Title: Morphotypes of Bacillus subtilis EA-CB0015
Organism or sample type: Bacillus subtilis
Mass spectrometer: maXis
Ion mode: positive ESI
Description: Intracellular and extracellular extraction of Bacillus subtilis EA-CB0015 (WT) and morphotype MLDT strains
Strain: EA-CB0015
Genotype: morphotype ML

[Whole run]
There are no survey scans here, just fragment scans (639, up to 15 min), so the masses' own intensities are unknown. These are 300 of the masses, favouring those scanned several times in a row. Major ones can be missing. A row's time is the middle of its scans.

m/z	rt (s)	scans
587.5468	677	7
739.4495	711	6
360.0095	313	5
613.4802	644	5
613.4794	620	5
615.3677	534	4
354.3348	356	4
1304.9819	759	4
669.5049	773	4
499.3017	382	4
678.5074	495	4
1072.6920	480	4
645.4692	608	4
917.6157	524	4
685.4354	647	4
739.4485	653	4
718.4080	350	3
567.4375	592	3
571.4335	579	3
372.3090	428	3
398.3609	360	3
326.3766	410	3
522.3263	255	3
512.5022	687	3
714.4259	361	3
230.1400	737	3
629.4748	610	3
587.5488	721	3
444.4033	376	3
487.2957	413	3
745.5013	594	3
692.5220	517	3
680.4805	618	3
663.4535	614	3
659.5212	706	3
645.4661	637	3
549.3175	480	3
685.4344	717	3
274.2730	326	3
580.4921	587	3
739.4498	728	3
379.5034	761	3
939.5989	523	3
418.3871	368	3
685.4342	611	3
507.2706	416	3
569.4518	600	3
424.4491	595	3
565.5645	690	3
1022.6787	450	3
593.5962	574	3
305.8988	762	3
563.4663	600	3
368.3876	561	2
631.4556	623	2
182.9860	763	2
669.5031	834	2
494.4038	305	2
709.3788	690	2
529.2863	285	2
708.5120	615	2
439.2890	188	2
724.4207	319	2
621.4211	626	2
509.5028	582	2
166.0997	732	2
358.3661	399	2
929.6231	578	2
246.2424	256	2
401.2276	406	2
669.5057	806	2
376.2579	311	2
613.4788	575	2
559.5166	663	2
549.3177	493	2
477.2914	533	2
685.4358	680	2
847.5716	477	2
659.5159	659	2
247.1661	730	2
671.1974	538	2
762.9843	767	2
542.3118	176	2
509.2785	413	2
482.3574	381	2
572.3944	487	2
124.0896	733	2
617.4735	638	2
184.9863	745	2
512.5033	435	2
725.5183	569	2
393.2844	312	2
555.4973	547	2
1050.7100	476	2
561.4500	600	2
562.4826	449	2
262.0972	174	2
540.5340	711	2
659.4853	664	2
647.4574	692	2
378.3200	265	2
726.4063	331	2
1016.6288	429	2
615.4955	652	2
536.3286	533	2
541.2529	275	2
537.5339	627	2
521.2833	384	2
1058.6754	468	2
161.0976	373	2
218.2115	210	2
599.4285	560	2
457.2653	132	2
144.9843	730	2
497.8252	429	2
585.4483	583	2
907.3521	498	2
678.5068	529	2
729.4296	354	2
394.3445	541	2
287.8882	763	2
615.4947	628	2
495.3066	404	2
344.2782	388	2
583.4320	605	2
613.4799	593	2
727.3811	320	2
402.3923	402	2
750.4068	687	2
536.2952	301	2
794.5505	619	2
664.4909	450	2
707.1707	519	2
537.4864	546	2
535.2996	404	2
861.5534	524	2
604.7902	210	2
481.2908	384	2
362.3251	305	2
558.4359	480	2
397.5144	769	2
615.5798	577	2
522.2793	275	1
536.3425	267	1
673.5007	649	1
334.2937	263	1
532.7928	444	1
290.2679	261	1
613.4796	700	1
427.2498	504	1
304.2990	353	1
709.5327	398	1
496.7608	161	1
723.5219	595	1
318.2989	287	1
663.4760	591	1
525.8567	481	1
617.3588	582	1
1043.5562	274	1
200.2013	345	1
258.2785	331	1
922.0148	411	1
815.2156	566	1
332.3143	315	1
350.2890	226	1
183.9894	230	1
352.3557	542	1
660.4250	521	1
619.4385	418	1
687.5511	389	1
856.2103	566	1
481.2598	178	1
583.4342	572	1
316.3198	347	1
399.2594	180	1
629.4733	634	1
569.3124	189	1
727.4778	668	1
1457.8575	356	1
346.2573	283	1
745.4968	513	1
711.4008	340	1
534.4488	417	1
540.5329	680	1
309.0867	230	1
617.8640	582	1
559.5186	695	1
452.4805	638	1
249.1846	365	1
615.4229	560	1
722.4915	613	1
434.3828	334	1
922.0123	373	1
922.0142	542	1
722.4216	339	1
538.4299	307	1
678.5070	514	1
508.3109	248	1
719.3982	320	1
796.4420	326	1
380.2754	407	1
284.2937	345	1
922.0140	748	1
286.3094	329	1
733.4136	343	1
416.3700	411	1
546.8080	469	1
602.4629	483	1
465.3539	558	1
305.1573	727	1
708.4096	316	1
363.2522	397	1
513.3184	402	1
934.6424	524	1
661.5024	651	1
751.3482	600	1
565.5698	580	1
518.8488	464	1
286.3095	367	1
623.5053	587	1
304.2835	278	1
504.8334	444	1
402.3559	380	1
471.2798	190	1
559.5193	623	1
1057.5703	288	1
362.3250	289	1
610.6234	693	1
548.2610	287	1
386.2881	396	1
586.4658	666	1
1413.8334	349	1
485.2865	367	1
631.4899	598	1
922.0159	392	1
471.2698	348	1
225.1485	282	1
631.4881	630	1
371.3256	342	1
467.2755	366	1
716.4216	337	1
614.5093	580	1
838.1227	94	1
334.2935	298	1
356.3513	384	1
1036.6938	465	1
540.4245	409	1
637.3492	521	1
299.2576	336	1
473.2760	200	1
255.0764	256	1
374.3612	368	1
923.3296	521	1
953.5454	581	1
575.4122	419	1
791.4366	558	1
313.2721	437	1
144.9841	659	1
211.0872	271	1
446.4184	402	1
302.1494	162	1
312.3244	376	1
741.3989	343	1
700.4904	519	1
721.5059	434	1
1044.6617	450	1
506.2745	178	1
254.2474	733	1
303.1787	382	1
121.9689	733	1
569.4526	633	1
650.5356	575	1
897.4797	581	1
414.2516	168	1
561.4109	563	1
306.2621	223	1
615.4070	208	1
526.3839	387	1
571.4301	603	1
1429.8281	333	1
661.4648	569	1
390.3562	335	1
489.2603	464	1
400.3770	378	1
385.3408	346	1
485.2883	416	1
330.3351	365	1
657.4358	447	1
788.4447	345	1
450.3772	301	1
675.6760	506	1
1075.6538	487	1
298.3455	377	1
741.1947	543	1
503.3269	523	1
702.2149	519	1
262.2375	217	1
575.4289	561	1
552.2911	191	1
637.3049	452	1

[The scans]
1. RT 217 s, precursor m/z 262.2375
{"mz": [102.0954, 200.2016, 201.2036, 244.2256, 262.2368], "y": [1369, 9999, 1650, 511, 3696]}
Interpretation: [M+H]+ of C14H31NO3; best candidate, uncertain: 2-[2-(2-hydroxyethoxy)ethyl-octylamino]ethanol, CCCCCCCCN(CCO)CCOCCO. Estimated probability 0.59. Class: Organonitrogen compounds.
Fragment ions: 200.2016 C12H26NO+ loss of C2H6O2; 244.2256 C14H30NO2+ loss of H2O
Candidates for C14H31NO3 [M+H]+, with the chance of each: 0.59 2-[2-(2-hydroxyethoxy)ethyl-octylamino]ethanol, CCCCCCCCN(CCO)CCOCCO; 0.41 something else

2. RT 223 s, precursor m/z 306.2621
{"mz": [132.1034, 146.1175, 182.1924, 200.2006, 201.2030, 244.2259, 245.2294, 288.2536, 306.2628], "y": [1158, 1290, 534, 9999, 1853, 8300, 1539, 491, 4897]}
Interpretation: [M+H]+ of C16H35NO4; best candidate, uncertain: 2-[2-[2-(2-hydroxyethoxy)ethyl-octylamino]ethoxy]ethanol, CCCCCCCCN(CCOCCO)CCOCCO. Estimated probability 0.66.
Fragment ions: 132.1034 C6H14NO2+; 146.1175 C7H16NO2+; 200.2006 C12H26NO+; 244.2259 C14H30NO2+ loss of C2H6O2; 288.2536 C16H34NO3+ loss of H2O; 306.2628 precursor
Candidates for C16H35NO4 [M+H]+, with the chance of each: 0.66 2-[2-[2-(2-hydroxyethoxy)ethyl-octylamino]ethoxy]ethanol, CCCCCCCCN(CCOCCO)CCOCCO; 0.34 something else

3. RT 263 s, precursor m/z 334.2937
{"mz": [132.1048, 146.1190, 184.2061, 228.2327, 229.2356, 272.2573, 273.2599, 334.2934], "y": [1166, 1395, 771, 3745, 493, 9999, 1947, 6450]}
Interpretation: [M+H]+ of C18H39NO4; probably 2-[2-[decyl-[2-(2-hydroxyethoxy)ethyl]amino]ethoxy]ethanol, CCCCCCCCCCN(CCOCCO)CCOCCO or a near isomer. Estimated probability 0.74. Class: Organonitrogen compounds.
Fragment ions: 146.1190 C7H16NO2+; 184.2061 C12H26N+; 228.2327 C14H30NO+; 272.2573 C16H34NO2+ loss of C2H6O2; 334.2934 precursor

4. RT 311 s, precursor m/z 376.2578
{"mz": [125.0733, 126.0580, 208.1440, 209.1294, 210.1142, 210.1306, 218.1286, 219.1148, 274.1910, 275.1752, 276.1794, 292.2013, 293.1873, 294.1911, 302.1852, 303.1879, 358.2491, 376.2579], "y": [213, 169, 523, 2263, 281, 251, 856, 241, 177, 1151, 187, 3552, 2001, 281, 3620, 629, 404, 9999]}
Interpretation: Likely CC(C)(C)C(=O)Nc1cc(NC(=O)C(C)(C)C)cc(NC(=O)C(C)(C)C)c1 (C21H33N3O3, [M+H]+). Estimated probability 0.71. Class: Benzene and substituted derivatives.
Fragment ions: 208.1440 C11H18N3O+; 209.1294 C11H17N2O2+; 210.1142 C11H16NO3+; 218.1286 C12H16N3O+; 219.1148 C12H15N2O2+; 274.1910 C16H24N3O+; 275.1752 C16H23N2O2+ from *c1cc(NC(=O)C(C)(C)C)cc(NC(=O)C(C)(C)C)c1; 292.2013 C16H26N3O2+ from *Nc1cc(NC(=O)C(C)(C)C)cc(NC(=O)C(C)(C)C)c1; 293.1873 C16H25N2O3+ loss of C5H9N; 302.1852 C17H24N3O2+ loss of C4H10O; 358.2491 C21H32N3O2+ loss of H2O; 376.2579 precursor
Candidates for C21H33N3O3 [M+H]+, with the chance of each: 0.71 CC(C)(C)C(=O)Nc1cc(NC(=O)C(C)(C)C)cc(NC(=O)C(C)(C)C)c1; 0.29 something else

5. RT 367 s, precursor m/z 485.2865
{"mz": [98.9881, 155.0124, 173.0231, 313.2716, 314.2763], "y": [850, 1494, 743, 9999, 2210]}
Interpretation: LPG 16:0, C22H45O9P, [M+H]+ (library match). Class: lysophosphatidylglycerol.

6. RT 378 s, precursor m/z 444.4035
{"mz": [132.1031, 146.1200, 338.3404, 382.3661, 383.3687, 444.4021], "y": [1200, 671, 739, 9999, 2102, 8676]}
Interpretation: [M+H]+ of C26H53NO4; a weak lead is CCCCCCCCC=CCCCCCCCCN(CCOCCO)CCOCCO or something close to it. Estimated probability 0.66.
Fragment ions: 132.1031 C6H14NO2+; 338.3404 C22H44NO+; 382.3661 C24H48NO2+ loss of C2H6O2; 444.4021 precursor

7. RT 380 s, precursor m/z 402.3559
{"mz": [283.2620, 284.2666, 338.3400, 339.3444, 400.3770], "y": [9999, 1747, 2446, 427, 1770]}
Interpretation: [M]+ of C23H48NO4; a weak lead is 2-hexadecanoyloxyethyl-bis(2-hydroxyethyl)-methylazanium, CCCCCCCCCCCCCCCC(=O)OCC[N+](C)(CCO)CCO or something close to it. A better scan would help confirm this. Estimated probability 0.64.
Fragment ions: 283.2620 C18H35O2+; 338.3400 C22H44NO+ loss of CH2O2 + H2O

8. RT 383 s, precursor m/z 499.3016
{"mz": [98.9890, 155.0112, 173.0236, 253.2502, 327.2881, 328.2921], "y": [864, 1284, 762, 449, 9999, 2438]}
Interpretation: Tentatively the lipid LPG 17:0 (C23H47O9P, [M+H]+). Estimated probability 0.95.
Fragment ions: 155.0112 C3H8O5P+; 327.2881 C20H39O3+

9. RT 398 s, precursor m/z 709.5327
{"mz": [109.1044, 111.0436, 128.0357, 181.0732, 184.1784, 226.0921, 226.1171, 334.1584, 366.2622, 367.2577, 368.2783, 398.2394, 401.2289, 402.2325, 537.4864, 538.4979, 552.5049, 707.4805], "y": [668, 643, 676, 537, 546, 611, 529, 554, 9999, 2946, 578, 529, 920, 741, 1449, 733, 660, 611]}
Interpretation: [2M+Na]+ of C19H37NO4; a weak lead is Ser-C16:0, CCCCCCCCCCCCCCCC(=O)NC(CO)C(=O)O or something close to it. This ion alone may not settle the call. Estimated probability 0.55.
Fragment ions: 111.0436 C6H7O2+; 128.0357 C5H6NO3+; 226.0921 C7H16NO7+

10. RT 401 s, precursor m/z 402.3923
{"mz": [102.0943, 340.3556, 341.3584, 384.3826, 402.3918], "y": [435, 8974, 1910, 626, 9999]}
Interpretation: [M+H]+ of C24H51NO3; a weak lead is 2-[2-(2-hydroxyethoxy)ethyl-octadecylamino]ethanol, CCCCCCCCCCCCCCCCCCN(CCO)CCOCCO or something close to it. Estimated probability 0.70. Class: Organonitrogen compounds.
Fragment ions: 340.3556 C22H46NO+ loss of C2H6O2; 384.3826 C24H50NO2+ loss of H2O; 402.3918 precursor

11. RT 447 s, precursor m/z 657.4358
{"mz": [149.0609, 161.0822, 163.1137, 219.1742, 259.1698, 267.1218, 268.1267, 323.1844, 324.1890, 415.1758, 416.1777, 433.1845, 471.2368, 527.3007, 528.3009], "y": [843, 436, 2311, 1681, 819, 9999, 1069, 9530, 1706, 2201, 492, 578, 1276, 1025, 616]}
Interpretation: [M+H]+ of C39H60O8; best candidate, uncertain: CC(C)(C)c1cc(CCC(=O)OCC(CO)(CO)COC(=O)CCc2cc(C(C)(C)C)c(O)c(C(C)(C)C)c2)cc(C(C)(C)C)c1O. Estimated probability 0.65. Class: Benzene and substituted derivatives.
Fragment ions: 149.0609 C9H9O2+; 161.0822 C7H13O4+; 163.1137 C11H15O+; 219.1742 C15H23O+; 259.1698 C17H23O2+; 267.1218 C14H19O5+; 323.1844 C18H27O5+; 415.1758 C23H27O7+; 433.1845 C23H29O8+; 471.2368 C27H35O7+; 527.3007 C31H43O7+
Candidates for C39H60O8 [M+H]+, with the chance of each: 0.65 CC(C)(C)c1cc(CCC(=O)OCC(CO)(CO)COC(=O)CCc2cc(C(C)(C)C)c(O)c(C(C)(C)C)c2)cc(C(C)(C)C)c1O; 0.07 CC(C)(C)c1cc(CCC(=O)OCC(C)(COC(=O)CCc2cc(C(C)(C)C)c(O)c(C(C)(C)C)c2)C(O)O)cc(C(C)(C)C)c1O; 0.28 something else

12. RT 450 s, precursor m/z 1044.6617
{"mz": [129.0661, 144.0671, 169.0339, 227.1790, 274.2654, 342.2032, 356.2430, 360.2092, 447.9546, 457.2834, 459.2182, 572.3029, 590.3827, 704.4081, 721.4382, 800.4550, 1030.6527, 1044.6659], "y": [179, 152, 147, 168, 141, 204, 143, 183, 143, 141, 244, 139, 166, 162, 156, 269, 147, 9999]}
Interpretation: [M+Na]+ of C52H91N7O13; probably Surfactin B, CC(C)CCCCCCCCC1CC(=O)NC(CCC(=O)O)C(=O)NC(CC(C)C)C(=O)NC(CC(C)C)C(=O)NC(C(C)C)C(=O)NC(CC(=O)O)C(=O)NC(CC(C)C)C(=O)NC(CC(C)C)C(=O)O1 or a near isomer. A better scan would help confirm this. Estimated probability 0.77.
Fragment ions: 129.0661 C5H9N2O2+; 144.0671 C6H10NO3+; 1044.6659 precursor
Candidates for C52H91N7O13 [M+Na]+, with the chance of each: 0.20 Surfactin B, CC(C)CCCCCCCCC1CC(=O)NC(CCC(=O)O)C(=O)NC(CC(C)C)C(=O)NC(CC(C)C)C(=O)NC(C(C)C)C(=O)NC(CC(=O)O)C(=O)NC(CC(C)C)C(=O)NC(CC(C)C)C(=O)O1; 0.07 Surfactin, CCCCCCCCCCCC1CC(=O)NC(CCC(=O)O)C(=O)NC(CC(C)C)C(=O)NC(CC(C)C)C(=O)NC(C(C)C)C(=O)NC(CC(=O)O)C(=O)NC(CC(C)C)C(=O)NC(CC(C)C)C(=O)O1; 0.03 [Leu4]Surfactin, CC(C)CCCCCCCC1CC(=O)NC(CCC(=O)O)C(=O)NC(CC(C)C)C(=O)NC(CC(C)C)C(=O)NC(CC(C)C)C(=O)NC(CC(=O)O)C(=O)NC(CC(C)C)C(=O)NC(CC(C)C)C(=O)O1; 0.70 something else

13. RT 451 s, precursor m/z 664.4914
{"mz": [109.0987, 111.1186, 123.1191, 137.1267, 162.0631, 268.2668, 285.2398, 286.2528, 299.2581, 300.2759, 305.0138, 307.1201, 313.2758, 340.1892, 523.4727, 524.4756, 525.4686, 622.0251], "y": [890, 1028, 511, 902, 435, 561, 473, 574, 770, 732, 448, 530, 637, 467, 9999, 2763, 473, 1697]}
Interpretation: Lipid: PE 30:0 (C35H70NO8P, [M+H]+).
Fragment ions: 111.1186 C8H15+; 286.2528 C20H32N+; 299.2581 C18H35O3+; 313.2758 C19H37O3+; 523.4727 C33H63O4+

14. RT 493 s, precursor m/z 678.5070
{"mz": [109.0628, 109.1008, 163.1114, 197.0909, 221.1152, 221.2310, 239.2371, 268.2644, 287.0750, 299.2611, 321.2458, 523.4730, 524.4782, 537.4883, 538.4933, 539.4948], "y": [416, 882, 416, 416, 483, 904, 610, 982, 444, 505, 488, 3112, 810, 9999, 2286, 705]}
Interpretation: phosphatidylethanolamine; PE 31:0; C36H72NO8P; [M+H]+.
Fragment ions: 109.1008 C8H13+; 163.1114 C11H15O+; 239.2371 C16H31O+; 268.2644 C17H34NO+; 523.4730 C33H63O4+; 537.4883 C34H65O4+

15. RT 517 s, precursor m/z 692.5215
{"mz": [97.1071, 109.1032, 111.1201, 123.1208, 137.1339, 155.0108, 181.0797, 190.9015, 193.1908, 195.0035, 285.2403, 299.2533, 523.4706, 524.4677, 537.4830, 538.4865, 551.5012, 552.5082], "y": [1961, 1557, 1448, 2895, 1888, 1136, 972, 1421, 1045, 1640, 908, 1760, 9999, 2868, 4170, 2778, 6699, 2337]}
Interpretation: phosphatidylethanolamine; PE 32:0; C37H74NO8P; [M+H]+.
Fragment ions: 137.1339 C10H17+; 155.0108 C3H8O5P+; 523.4706 C33H63O4+; 524.4677 C32H62NO4+; 538.4865 C33H64NO4+; 551.5012 C35H67O4+

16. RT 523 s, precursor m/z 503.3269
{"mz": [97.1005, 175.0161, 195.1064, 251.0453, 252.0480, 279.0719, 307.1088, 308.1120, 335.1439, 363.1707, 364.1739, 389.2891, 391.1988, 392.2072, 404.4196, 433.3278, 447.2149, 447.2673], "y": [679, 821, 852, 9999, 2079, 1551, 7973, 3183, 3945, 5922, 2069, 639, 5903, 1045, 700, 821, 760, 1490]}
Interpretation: [M+H]+ of C30H47O4P; best candidate, uncertain: bis(2,4-ditert-butylphenyl) ethyl phosphate, CCOP(=O)(Oc1ccc(C(C)(C)C)cc1C(C)(C)C)Oc1ccc(C(C)(C)C)cc1C(C)(C)C. Estimated probability 0.60. Class: Organic phosphoric acids and derivatives. A better scan would help confirm this.
Fragment ions: 97.1005 C7H13+; 175.0161 C6H8O4P+; 251.0453 C12H12O4P+; 307.1088 C16H20O4P+; 335.1439 C18H24O4P+; 363.1707 C20H28O4P+; 447.2673 C26H40O4P+ loss of C4H8
Candidates for C30H47O4P [M+H]+, with the chance of each: 0.60 bis(2,4-ditert-butylphenyl) ethyl phosphate, CCOP(=O)(Oc1ccc(C(C)(C)C)cc1C(C)(C)C)Oc1ccc(C(C)(C)C)cc1C(C)(C)C; 0.40 something else

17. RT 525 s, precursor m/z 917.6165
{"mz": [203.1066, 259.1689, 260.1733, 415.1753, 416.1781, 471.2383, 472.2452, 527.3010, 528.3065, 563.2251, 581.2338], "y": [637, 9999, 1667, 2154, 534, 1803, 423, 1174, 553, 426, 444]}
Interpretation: Likely CC(C)(C)c1cc(CCC(=O)OCC(CO)(COC(=O)CCc2cc(C(C)(C)C)c(O)c(C(C)(C)C)c2)COC(=O)CCc2cc(C(C)(C)C)c(O)c(C(C)(C)C)c2)cc(C(C)(C)C)c1O (C56H84O10, [M+H]+). Estimated probability 0.72.
Fragment ions: 203.1066 C13H15O2+; 259.1689 C17H23O2+; 415.1753 C23H27O7+; 471.2383 C27H35O7+; 527.3010 C31H43O7+; 563.2251 C32H35O9+
Candidates for C56H84O10 [M+H]+, with the chance of each: 0.72 CC(C)(C)c1cc(CCC(=O)OCC(CO)(COC(=O)CCc2cc(C(C)(C)C)c(O)c(C(C)(C)C)c2)COC(=O)CCc2cc(C(C)(C)C)c(O)c(C(C)(C)C)c2)cc(C(C)(C)C)c1O; 0.28 something else

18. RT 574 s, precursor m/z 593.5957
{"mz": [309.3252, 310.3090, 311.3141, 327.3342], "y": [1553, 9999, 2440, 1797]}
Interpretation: [M+H]+ of C38H76N2O2; probably CCCCCCCCCCCCCCCCCC(=O)NCCNC(=O)CCCCCCCCCCCCCCCCC or a near isomer. Estimated probability 0.75. Class: Fatty Acyls.
Fragment ions: 309.3252 C20H41N2+; 310.3090 C20H40NO+

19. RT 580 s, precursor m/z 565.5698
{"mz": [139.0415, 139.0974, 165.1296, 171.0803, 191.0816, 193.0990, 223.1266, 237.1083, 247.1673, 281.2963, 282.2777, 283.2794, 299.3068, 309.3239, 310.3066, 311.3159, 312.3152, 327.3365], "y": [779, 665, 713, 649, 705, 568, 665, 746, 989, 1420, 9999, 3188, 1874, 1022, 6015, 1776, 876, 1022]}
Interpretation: [M+H]+ of C36H72N2O2; a weak lead is N-[2-(hexadecanoylamino)ethyl]octadecanamide, CCCCCCCCCCCCCCCCCC(=O)NCCNC(=O)CCCCCCCCCCCCCCC or something close to it. A better scan would help confirm this. Estimated probability 0.69.
Fragment ions: 281.2963 C18H37N2+; 282.2777 C18H36NO+; 299.3068 C18H39N2O+; 327.3365 C20H43N2O+

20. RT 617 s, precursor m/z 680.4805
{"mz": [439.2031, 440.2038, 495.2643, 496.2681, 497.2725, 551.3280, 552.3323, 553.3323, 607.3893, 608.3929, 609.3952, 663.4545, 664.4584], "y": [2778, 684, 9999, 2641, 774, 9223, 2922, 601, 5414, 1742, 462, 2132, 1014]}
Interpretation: Likely Tris(2,4-di-tert-butylphenyl)phosphate, CC(C)(C)c1ccc(OP(=O)(Oc2ccc(C(C)(C)C)cc2C(C)(C)C)Oc2ccc(C(C)(C)C)cc2C(C)(C)C)c(C(C)(C)C)c1 (C42H63O4P, [M+NH4]+). Estimated probability 0.80. Class: Organic phosphoric acids and derivatives.
Fragment ions: 439.2031 C26H32O4P+; 495.2643 C30H40O4P+; 551.3280 C34H48O4P+; 607.3893 C38H56O4P+ loss of C4H11N; 663.4545 C42H64O4P+ loss of NH3
Candidates for C42H63O4P [M+NH4]+, with the chance of each: 0.80 Tris(2,4-di-tert-butylphenyl)phosphate, CC(C)(C)c1ccc(OP(=O)(Oc2ccc(C(C)(C)C)cc2C(C)(C)C)Oc2ccc(C(C)(C)C)cc2C(C)(C)C)c(C(C)(C)C)c1; 0.20 something else

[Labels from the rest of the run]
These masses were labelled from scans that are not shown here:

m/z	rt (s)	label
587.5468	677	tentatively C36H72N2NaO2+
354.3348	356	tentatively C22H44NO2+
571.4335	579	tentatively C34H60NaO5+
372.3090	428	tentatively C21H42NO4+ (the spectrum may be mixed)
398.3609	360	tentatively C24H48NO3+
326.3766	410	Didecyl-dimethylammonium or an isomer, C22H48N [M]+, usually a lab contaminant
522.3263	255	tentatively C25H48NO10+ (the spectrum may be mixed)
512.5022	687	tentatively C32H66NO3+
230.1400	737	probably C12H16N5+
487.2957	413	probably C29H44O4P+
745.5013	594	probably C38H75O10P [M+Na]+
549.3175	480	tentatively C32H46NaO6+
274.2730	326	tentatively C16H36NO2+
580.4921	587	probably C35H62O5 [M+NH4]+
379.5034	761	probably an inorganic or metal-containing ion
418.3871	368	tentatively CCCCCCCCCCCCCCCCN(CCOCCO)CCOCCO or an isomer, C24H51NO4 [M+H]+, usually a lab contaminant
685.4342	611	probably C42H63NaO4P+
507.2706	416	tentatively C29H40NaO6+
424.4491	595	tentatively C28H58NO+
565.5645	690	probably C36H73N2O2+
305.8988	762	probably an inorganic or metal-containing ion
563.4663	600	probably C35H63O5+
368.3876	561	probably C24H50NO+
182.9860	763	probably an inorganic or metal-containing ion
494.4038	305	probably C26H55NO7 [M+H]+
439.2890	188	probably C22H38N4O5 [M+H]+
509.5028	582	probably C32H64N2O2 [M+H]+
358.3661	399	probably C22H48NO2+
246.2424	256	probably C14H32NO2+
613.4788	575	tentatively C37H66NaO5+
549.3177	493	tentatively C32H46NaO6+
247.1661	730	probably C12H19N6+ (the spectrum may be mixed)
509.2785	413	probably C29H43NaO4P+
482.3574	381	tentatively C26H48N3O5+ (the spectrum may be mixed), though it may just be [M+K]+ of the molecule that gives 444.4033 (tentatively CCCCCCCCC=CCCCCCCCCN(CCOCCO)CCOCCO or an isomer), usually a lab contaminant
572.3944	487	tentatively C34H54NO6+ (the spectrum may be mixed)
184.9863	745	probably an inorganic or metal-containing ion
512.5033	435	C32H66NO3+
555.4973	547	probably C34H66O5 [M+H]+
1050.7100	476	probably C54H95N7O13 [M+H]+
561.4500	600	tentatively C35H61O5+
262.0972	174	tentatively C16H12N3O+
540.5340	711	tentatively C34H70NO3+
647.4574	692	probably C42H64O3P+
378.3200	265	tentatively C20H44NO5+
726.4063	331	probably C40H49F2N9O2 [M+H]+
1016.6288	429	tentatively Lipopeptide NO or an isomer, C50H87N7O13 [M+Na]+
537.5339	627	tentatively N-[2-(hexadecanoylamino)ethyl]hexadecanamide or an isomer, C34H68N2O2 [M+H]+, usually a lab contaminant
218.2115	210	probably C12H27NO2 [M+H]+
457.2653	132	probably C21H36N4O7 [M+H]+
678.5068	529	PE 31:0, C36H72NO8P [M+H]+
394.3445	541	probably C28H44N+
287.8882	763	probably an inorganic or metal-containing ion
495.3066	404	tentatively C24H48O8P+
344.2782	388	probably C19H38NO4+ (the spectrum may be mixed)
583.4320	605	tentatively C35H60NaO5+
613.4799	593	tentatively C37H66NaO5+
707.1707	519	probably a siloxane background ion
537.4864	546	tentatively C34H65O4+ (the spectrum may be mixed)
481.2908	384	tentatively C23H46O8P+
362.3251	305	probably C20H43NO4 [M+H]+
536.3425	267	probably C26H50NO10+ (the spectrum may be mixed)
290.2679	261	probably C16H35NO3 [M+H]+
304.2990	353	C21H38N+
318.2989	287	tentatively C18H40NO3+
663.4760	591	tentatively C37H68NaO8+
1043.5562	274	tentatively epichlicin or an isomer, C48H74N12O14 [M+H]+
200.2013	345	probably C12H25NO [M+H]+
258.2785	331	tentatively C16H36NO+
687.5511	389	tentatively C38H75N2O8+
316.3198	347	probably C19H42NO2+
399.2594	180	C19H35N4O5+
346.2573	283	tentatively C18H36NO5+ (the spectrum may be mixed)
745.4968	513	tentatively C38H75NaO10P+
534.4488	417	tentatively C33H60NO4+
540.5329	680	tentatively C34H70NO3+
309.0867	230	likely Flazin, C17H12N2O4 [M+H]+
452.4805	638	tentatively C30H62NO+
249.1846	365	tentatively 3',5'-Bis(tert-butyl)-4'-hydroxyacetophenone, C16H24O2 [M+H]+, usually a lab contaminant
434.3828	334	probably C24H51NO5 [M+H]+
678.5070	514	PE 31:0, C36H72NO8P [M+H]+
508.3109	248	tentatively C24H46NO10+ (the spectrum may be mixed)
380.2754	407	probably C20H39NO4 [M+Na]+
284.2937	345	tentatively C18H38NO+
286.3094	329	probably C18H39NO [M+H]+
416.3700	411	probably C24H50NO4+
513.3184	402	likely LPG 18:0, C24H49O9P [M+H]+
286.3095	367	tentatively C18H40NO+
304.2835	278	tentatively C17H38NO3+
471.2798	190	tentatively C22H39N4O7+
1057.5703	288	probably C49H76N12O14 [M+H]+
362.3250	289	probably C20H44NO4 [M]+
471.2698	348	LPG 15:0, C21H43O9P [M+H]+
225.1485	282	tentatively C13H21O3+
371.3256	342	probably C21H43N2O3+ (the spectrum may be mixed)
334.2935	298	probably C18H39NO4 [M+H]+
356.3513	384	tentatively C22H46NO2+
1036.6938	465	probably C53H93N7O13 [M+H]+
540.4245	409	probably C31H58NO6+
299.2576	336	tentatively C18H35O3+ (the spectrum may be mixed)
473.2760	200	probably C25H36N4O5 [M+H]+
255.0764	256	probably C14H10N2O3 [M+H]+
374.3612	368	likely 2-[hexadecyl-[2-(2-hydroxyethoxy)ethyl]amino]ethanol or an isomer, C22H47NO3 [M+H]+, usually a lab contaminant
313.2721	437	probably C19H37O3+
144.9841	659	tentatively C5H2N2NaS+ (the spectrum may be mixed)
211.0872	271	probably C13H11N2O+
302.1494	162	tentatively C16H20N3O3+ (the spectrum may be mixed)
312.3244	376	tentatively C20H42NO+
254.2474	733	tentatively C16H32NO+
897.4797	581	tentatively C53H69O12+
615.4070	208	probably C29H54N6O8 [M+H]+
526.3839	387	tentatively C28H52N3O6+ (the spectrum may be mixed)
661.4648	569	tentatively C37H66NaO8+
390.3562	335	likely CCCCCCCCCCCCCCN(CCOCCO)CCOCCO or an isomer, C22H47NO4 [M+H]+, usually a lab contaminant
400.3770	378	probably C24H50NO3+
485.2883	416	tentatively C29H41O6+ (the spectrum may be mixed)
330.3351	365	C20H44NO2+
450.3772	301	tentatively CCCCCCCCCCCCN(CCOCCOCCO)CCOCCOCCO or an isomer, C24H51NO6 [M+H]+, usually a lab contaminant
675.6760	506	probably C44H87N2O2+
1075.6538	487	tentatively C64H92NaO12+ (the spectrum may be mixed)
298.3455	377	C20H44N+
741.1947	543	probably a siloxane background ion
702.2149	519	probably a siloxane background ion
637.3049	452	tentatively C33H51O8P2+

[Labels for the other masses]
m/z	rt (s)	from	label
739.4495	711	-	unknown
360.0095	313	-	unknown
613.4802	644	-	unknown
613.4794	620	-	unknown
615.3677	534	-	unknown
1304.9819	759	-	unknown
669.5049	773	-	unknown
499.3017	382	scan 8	tentatively LPG 17:0, C23H47O9P [M+H]+
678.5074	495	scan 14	PE 31:0, C36H72NO8P [M+H]+
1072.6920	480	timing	probably [M+Na]+ of the molecule that gives 1050.7100 (C54H95N7O13)
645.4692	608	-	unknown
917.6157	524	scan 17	likely CC(C)(C)c1cc(CCC(=O)OCC(CO)(COC(=O)CCc2cc(C(C)(C)C)c(O)c(C(C)(C)C)c2)COC(=O)CCc2cc(C(C)(C)C)c(O)c(C(C)(C)C)c2)cc(C(C)(C)C)c1O, C56H84O10 [M+H]+, usually a lab contaminant
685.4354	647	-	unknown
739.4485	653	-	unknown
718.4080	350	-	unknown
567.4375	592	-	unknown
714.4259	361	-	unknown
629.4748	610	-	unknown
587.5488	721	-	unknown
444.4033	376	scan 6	tentatively CCCCCCCCC=CCCCCCCCCN(CCOCCO)CCOCCO or an isomer, C26H53NO4 [M+H]+, usually a lab contaminant
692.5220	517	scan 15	PE 32:0, C37H74NO8P [M+H]+
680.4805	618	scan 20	likely Tris(2,4-di-tert-butylphenyl)phosphate, C42H63O4P [M+NH4]+, usually a lab contaminant
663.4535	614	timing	probably [M+H]+ of the molecule that gives 680.4805 (likely Tris(2,4-di-tert-butylphenyl)phosphate), usually a lab contaminant
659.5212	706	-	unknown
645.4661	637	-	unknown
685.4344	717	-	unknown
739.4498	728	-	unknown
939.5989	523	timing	probably [M+Na]+ of the molecule that gives 917.6157 (C56H84O10), usually a lab contaminant
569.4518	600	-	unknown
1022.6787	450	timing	probably [M+H]+ of the molecule that gives 1044.6617 (likely Surfactin B or an isomer)
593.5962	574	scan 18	likely CCCCCCCCCCCCCCCCCC(=O)NCCNC(=O)CCCCCCCCCCCCCCCCC or an isomer, C38H76N2O2 [M+H]+, usually a lab contaminant
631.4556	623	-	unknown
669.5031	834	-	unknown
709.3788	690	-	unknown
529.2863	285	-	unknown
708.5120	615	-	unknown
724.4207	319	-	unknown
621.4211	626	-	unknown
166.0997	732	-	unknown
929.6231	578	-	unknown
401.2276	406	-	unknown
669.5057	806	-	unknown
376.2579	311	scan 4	likely CC(C)(C)C(=O)Nc1cc(NC(=O)C(C)(C)C)cc(NC(=O)C(C)(C)C)c1, C21H33N3O3 [M+H]+, usually a lab contaminant
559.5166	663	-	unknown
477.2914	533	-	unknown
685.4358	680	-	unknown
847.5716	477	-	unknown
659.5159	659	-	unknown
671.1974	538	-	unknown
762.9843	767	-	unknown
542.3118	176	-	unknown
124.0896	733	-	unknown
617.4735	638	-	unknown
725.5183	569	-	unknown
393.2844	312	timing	probably [M+NH4]+ of the molecule that gives 376.2579 (C21H33N3O3), usually a lab contaminant
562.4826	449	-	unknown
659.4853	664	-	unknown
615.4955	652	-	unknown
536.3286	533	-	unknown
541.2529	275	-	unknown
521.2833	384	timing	probably [M+Na]+ of the molecule that gives 499.3017 (tentatively LPG 17:0)
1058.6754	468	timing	probably [M+Na]+ of the molecule that gives 1036.6938 (C53H93N7O13)
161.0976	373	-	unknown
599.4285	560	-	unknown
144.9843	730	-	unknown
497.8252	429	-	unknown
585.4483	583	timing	probably [M+Na]+ of the molecule that gives 580.4921 (C35H62O5)
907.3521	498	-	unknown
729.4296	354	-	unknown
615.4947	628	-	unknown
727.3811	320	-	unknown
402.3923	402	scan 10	tentatively 2-[2-(2-hydroxyethoxy)ethyl-octadecylamino]ethanol or an isomer, C24H51NO3 [M+H]+, usually a lab contaminant
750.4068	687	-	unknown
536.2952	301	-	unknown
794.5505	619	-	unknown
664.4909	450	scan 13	PE 30:0, C35H70NO8P [M+H]+
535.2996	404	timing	probably [M+Na]+ of the molecule that gives 513.3184 (likely LPG 18:0)
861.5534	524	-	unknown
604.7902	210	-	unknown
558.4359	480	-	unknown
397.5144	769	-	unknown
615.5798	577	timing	probably [M+Na]+ of the molecule that gives 593.5962 (C38H76N2O2), usually a lab contaminant
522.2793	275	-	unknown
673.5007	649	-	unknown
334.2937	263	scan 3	likely 2-[2-[decyl-[2-(2-hydroxyethoxy)ethyl]amino]ethoxy]ethanol or an isomer, C18H39NO4 [M+H]+, usually a lab contaminant
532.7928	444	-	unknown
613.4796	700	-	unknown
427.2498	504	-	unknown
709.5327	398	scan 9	tentatively Ser-C16:0 or an isomer, C19H37NO4 [2M+Na]+
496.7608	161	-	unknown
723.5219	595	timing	probably [M+H]+ of the molecule that gives 745.5013 (C38H75O10P)
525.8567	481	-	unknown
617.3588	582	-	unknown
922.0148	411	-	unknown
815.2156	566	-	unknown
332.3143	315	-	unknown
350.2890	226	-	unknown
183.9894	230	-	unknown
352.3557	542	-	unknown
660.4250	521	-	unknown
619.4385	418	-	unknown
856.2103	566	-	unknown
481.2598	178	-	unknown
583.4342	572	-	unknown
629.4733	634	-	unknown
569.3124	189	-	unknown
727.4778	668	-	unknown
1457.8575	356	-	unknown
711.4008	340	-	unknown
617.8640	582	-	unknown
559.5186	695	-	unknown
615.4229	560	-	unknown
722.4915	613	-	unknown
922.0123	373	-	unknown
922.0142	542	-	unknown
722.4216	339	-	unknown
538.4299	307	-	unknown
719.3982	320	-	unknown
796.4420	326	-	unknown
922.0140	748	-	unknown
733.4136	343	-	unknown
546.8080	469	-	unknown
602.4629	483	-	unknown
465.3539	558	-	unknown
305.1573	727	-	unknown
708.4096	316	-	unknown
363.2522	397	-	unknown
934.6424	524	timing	probably [M+NH4]+ of the molecule that gives 917.6157 (C56H84O10), usually a lab contaminant
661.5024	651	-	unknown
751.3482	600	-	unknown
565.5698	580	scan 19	tentatively N-[2-(hexadecanoylamino)ethyl]octadecanamide or an isomer, C36H72N2O2 [M+H]+, usually a lab contaminant
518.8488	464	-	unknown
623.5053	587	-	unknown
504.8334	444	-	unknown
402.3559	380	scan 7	tentatively 2-hexadecanoyloxyethyl-bis(2-hydroxyethyl)-methylazanium or an isomer, C23H48NO4 [M]+, usually a lab contaminant
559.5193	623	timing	probably [M+Na]+ of the molecule that gives 537.5339 (tentatively N-[2-(hexadecanoylamino)ethyl]hexadecanamide or an isomer), usually a lab contaminant
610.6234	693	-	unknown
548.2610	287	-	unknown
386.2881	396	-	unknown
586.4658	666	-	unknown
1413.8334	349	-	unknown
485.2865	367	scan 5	putatively LPG 16:0, C22H45O9P [M+H]+
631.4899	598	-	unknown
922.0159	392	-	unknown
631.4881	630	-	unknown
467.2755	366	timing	probably [M+H-H2O]+ of the molecule that gives 485.2865 (putatively LPG 16:0)
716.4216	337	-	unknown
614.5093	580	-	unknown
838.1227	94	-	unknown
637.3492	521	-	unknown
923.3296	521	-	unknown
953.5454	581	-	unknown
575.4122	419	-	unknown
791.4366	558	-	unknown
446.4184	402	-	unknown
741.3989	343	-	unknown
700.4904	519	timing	probably [M+Na]+ of the molecule that gives 678.5070 (PE 31:0)
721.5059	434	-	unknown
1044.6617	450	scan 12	likely Surfactin B or an isomer, C52H91N7O13 [M+Na]+
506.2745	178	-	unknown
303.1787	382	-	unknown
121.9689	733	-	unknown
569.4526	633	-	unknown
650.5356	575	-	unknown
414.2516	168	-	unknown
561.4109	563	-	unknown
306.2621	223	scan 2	tentatively 2-[2-[2-(2-hydroxyethoxy)ethyl-octylamino]ethoxy]ethanol, C16H35NO4 [M+H]+, usually a lab contaminant
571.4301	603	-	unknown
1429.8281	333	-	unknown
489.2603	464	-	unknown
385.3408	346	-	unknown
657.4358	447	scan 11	tentatively CC(C)(C)c1cc(CCC(=O)OCC(CO)(CO)COC(=O)CCc2cc(C(C)(C)C)c(O)c(C(C)(C)C)c2)cc(C(C)(C)C)c1O, C39H60O8 [M+H]+, usually a lab contaminant
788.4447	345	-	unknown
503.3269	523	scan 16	tentatively bis(2,4-ditert-butylphenyl) ethyl phosphate, C30H47O4P [M+H]+, usually a lab contaminant
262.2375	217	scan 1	tentatively 2-[2-(2-hydroxyethoxy)ethyl-octylamino]ethanol, C14H31NO3 [M+H]+, usually a lab contaminant
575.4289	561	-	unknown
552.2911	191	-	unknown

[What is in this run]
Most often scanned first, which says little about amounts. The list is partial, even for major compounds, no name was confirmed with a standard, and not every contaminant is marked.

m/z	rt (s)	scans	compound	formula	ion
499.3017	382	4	tentatively LPG 17:0	C23H47O9P	[M+H]+
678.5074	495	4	PE 31:0	C36H72NO8P	[M+H]+
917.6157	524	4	likely CC(C)(C)c1cc(CCC(=O)OCC(CO)(COC(=O)CCc2cc(C(C)(C)C)c(O)c(C(C)(C)C)c2)COC(=O)CCc2cc(C(C)(C)C)c(O)c(C(C)(C)C)c2)cc(C(C)(C)C)c1O, usually a lab contaminant	C56H84O10	[M+H]+
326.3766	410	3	Didecyl-dimethylammonium or an isomer, usually a lab contaminant	C22H48N	[M]+
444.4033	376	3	tentatively CCCCCCCCC=CCCCCCCCCN(CCOCCO)CCOCCO or an isomer, usually a lab contaminant	C26H53NO4	[M+H]+
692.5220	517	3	PE 32:0	C37H74NO8P	[M+H]+
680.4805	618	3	likely Tris(2,4-di-tert-butylphenyl)phosphate, usually a lab contaminant	C42H63O4P	[M+NH4]+
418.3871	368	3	tentatively CCCCCCCCCCCCCCCCN(CCOCCO)CCOCCO or an isomer, usually a lab contaminant	C24H51NO4	[M+H]+
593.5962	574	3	likely CCCCCCCCCCCCCCCCCC(=O)NCCNC(=O)CCCCCCCCCCCCCCCCC or an isomer, usually a lab contaminant	C38H76N2O2	[M+H]+
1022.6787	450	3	likely Surfactin B or an isomer	C52H91N7O13	probably [M+H]+
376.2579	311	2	likely CC(C)(C)C(=O)Nc1cc(NC(=O)C(C)(C)C)cc(NC(=O)C(C)(C)C)c1, usually a lab contaminant	C21H33N3O3	[M+H]+
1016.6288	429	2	tentatively Lipopeptide NO or an isomer	C50H87N7O13	[M+Na]+
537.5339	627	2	tentatively N-[2-(hexadecanoylamino)ethyl]hexadecanamide or an isomer, usually a lab contaminant	C34H68N2O2	[M+H]+
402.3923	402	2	tentatively 2-[2-(2-hydroxyethoxy)ethyl-octadecylamino]ethanol or an isomer, usually a lab contaminant	C24H51NO3	[M+H]+
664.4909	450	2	PE 30:0	C35H70NO8P	[M+H]+
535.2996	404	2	likely LPG 18:0	C24H49O9P	probably [M+Na]+
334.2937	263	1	likely 2-[2-[decyl-[2-(2-hydroxyethoxy)ethyl]amino]ethoxy]ethanol or an isomer, usually a lab contaminant	C18H39NO4	[M+H]+
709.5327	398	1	tentatively Ser-C16:0 or an isomer	C19H37NO4	[2M+Na]+
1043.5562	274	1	tentatively epichlicin or an isomer	C48H74N12O14	[M+H]+
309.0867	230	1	likely Flazin	C17H12N2O4	[M+H]+
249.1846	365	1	tentatively 3',5'-Bis(tert-butyl)-4'-hydroxyacetophenone, usually a lab contaminant	C16H24O2	[M+H]+
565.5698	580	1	tentatively N-[2-(hexadecanoylamino)ethyl]octadecanamide or an isomer, usually a lab contaminant	C36H72N2O2	[M+H]+
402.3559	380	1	tentatively 2-hexadecanoyloxyethyl-bis(2-hydroxyethyl)-methylazanium or an isomer, usually a lab contaminant	C23H48NO4	[M]+
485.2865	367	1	putatively LPG 16:0	C22H45O9P	[M+H]+
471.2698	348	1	LPG 15:0	C21H43O9P	[M+H]+
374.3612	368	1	likely 2-[hexadecyl-[2-(2-hydroxyethoxy)ethyl]amino]ethanol or an isomer, usually a lab contaminant	C22H47NO3	[M+H]+
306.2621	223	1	tentatively 2-[2-[2-(2-hydroxyethoxy)ethyl-octylamino]ethoxy]ethanol, usually a lab contaminant	C16H35NO4	[M+H]+
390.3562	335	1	likely CCCCCCCCCCCCCCN(CCOCCO)CCOCCO or an isomer, usually a lab contaminant	C22H47NO4	[M+H]+
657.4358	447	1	tentatively CC(C)(C)c1cc(CCC(=O)OCC(CO)(CO)COC(=O)CCc2cc(C(C)(C)C)c(O)c(C(C)(C)C)c2)cc(C(C)(C)C)c1O, usually a lab contaminant	C39H60O8	[M+H]+
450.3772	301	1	tentatively CCCCCCCCCCCCN(CCOCCOCCO)CCOCCOCCO or an isomer, usually a lab contaminant	C24H51NO6	[M+H]+
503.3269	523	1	tentatively bis(2,4-ditert-butylphenyl) ethyl phosphate, usually a lab contaminant	C30H47O4P	[M+H]+
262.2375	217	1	tentatively 2-[2-(2-hydroxyethoxy)ethyl-octylamino]ethanol, usually a lab contaminant	C14H31NO3	[M+H]+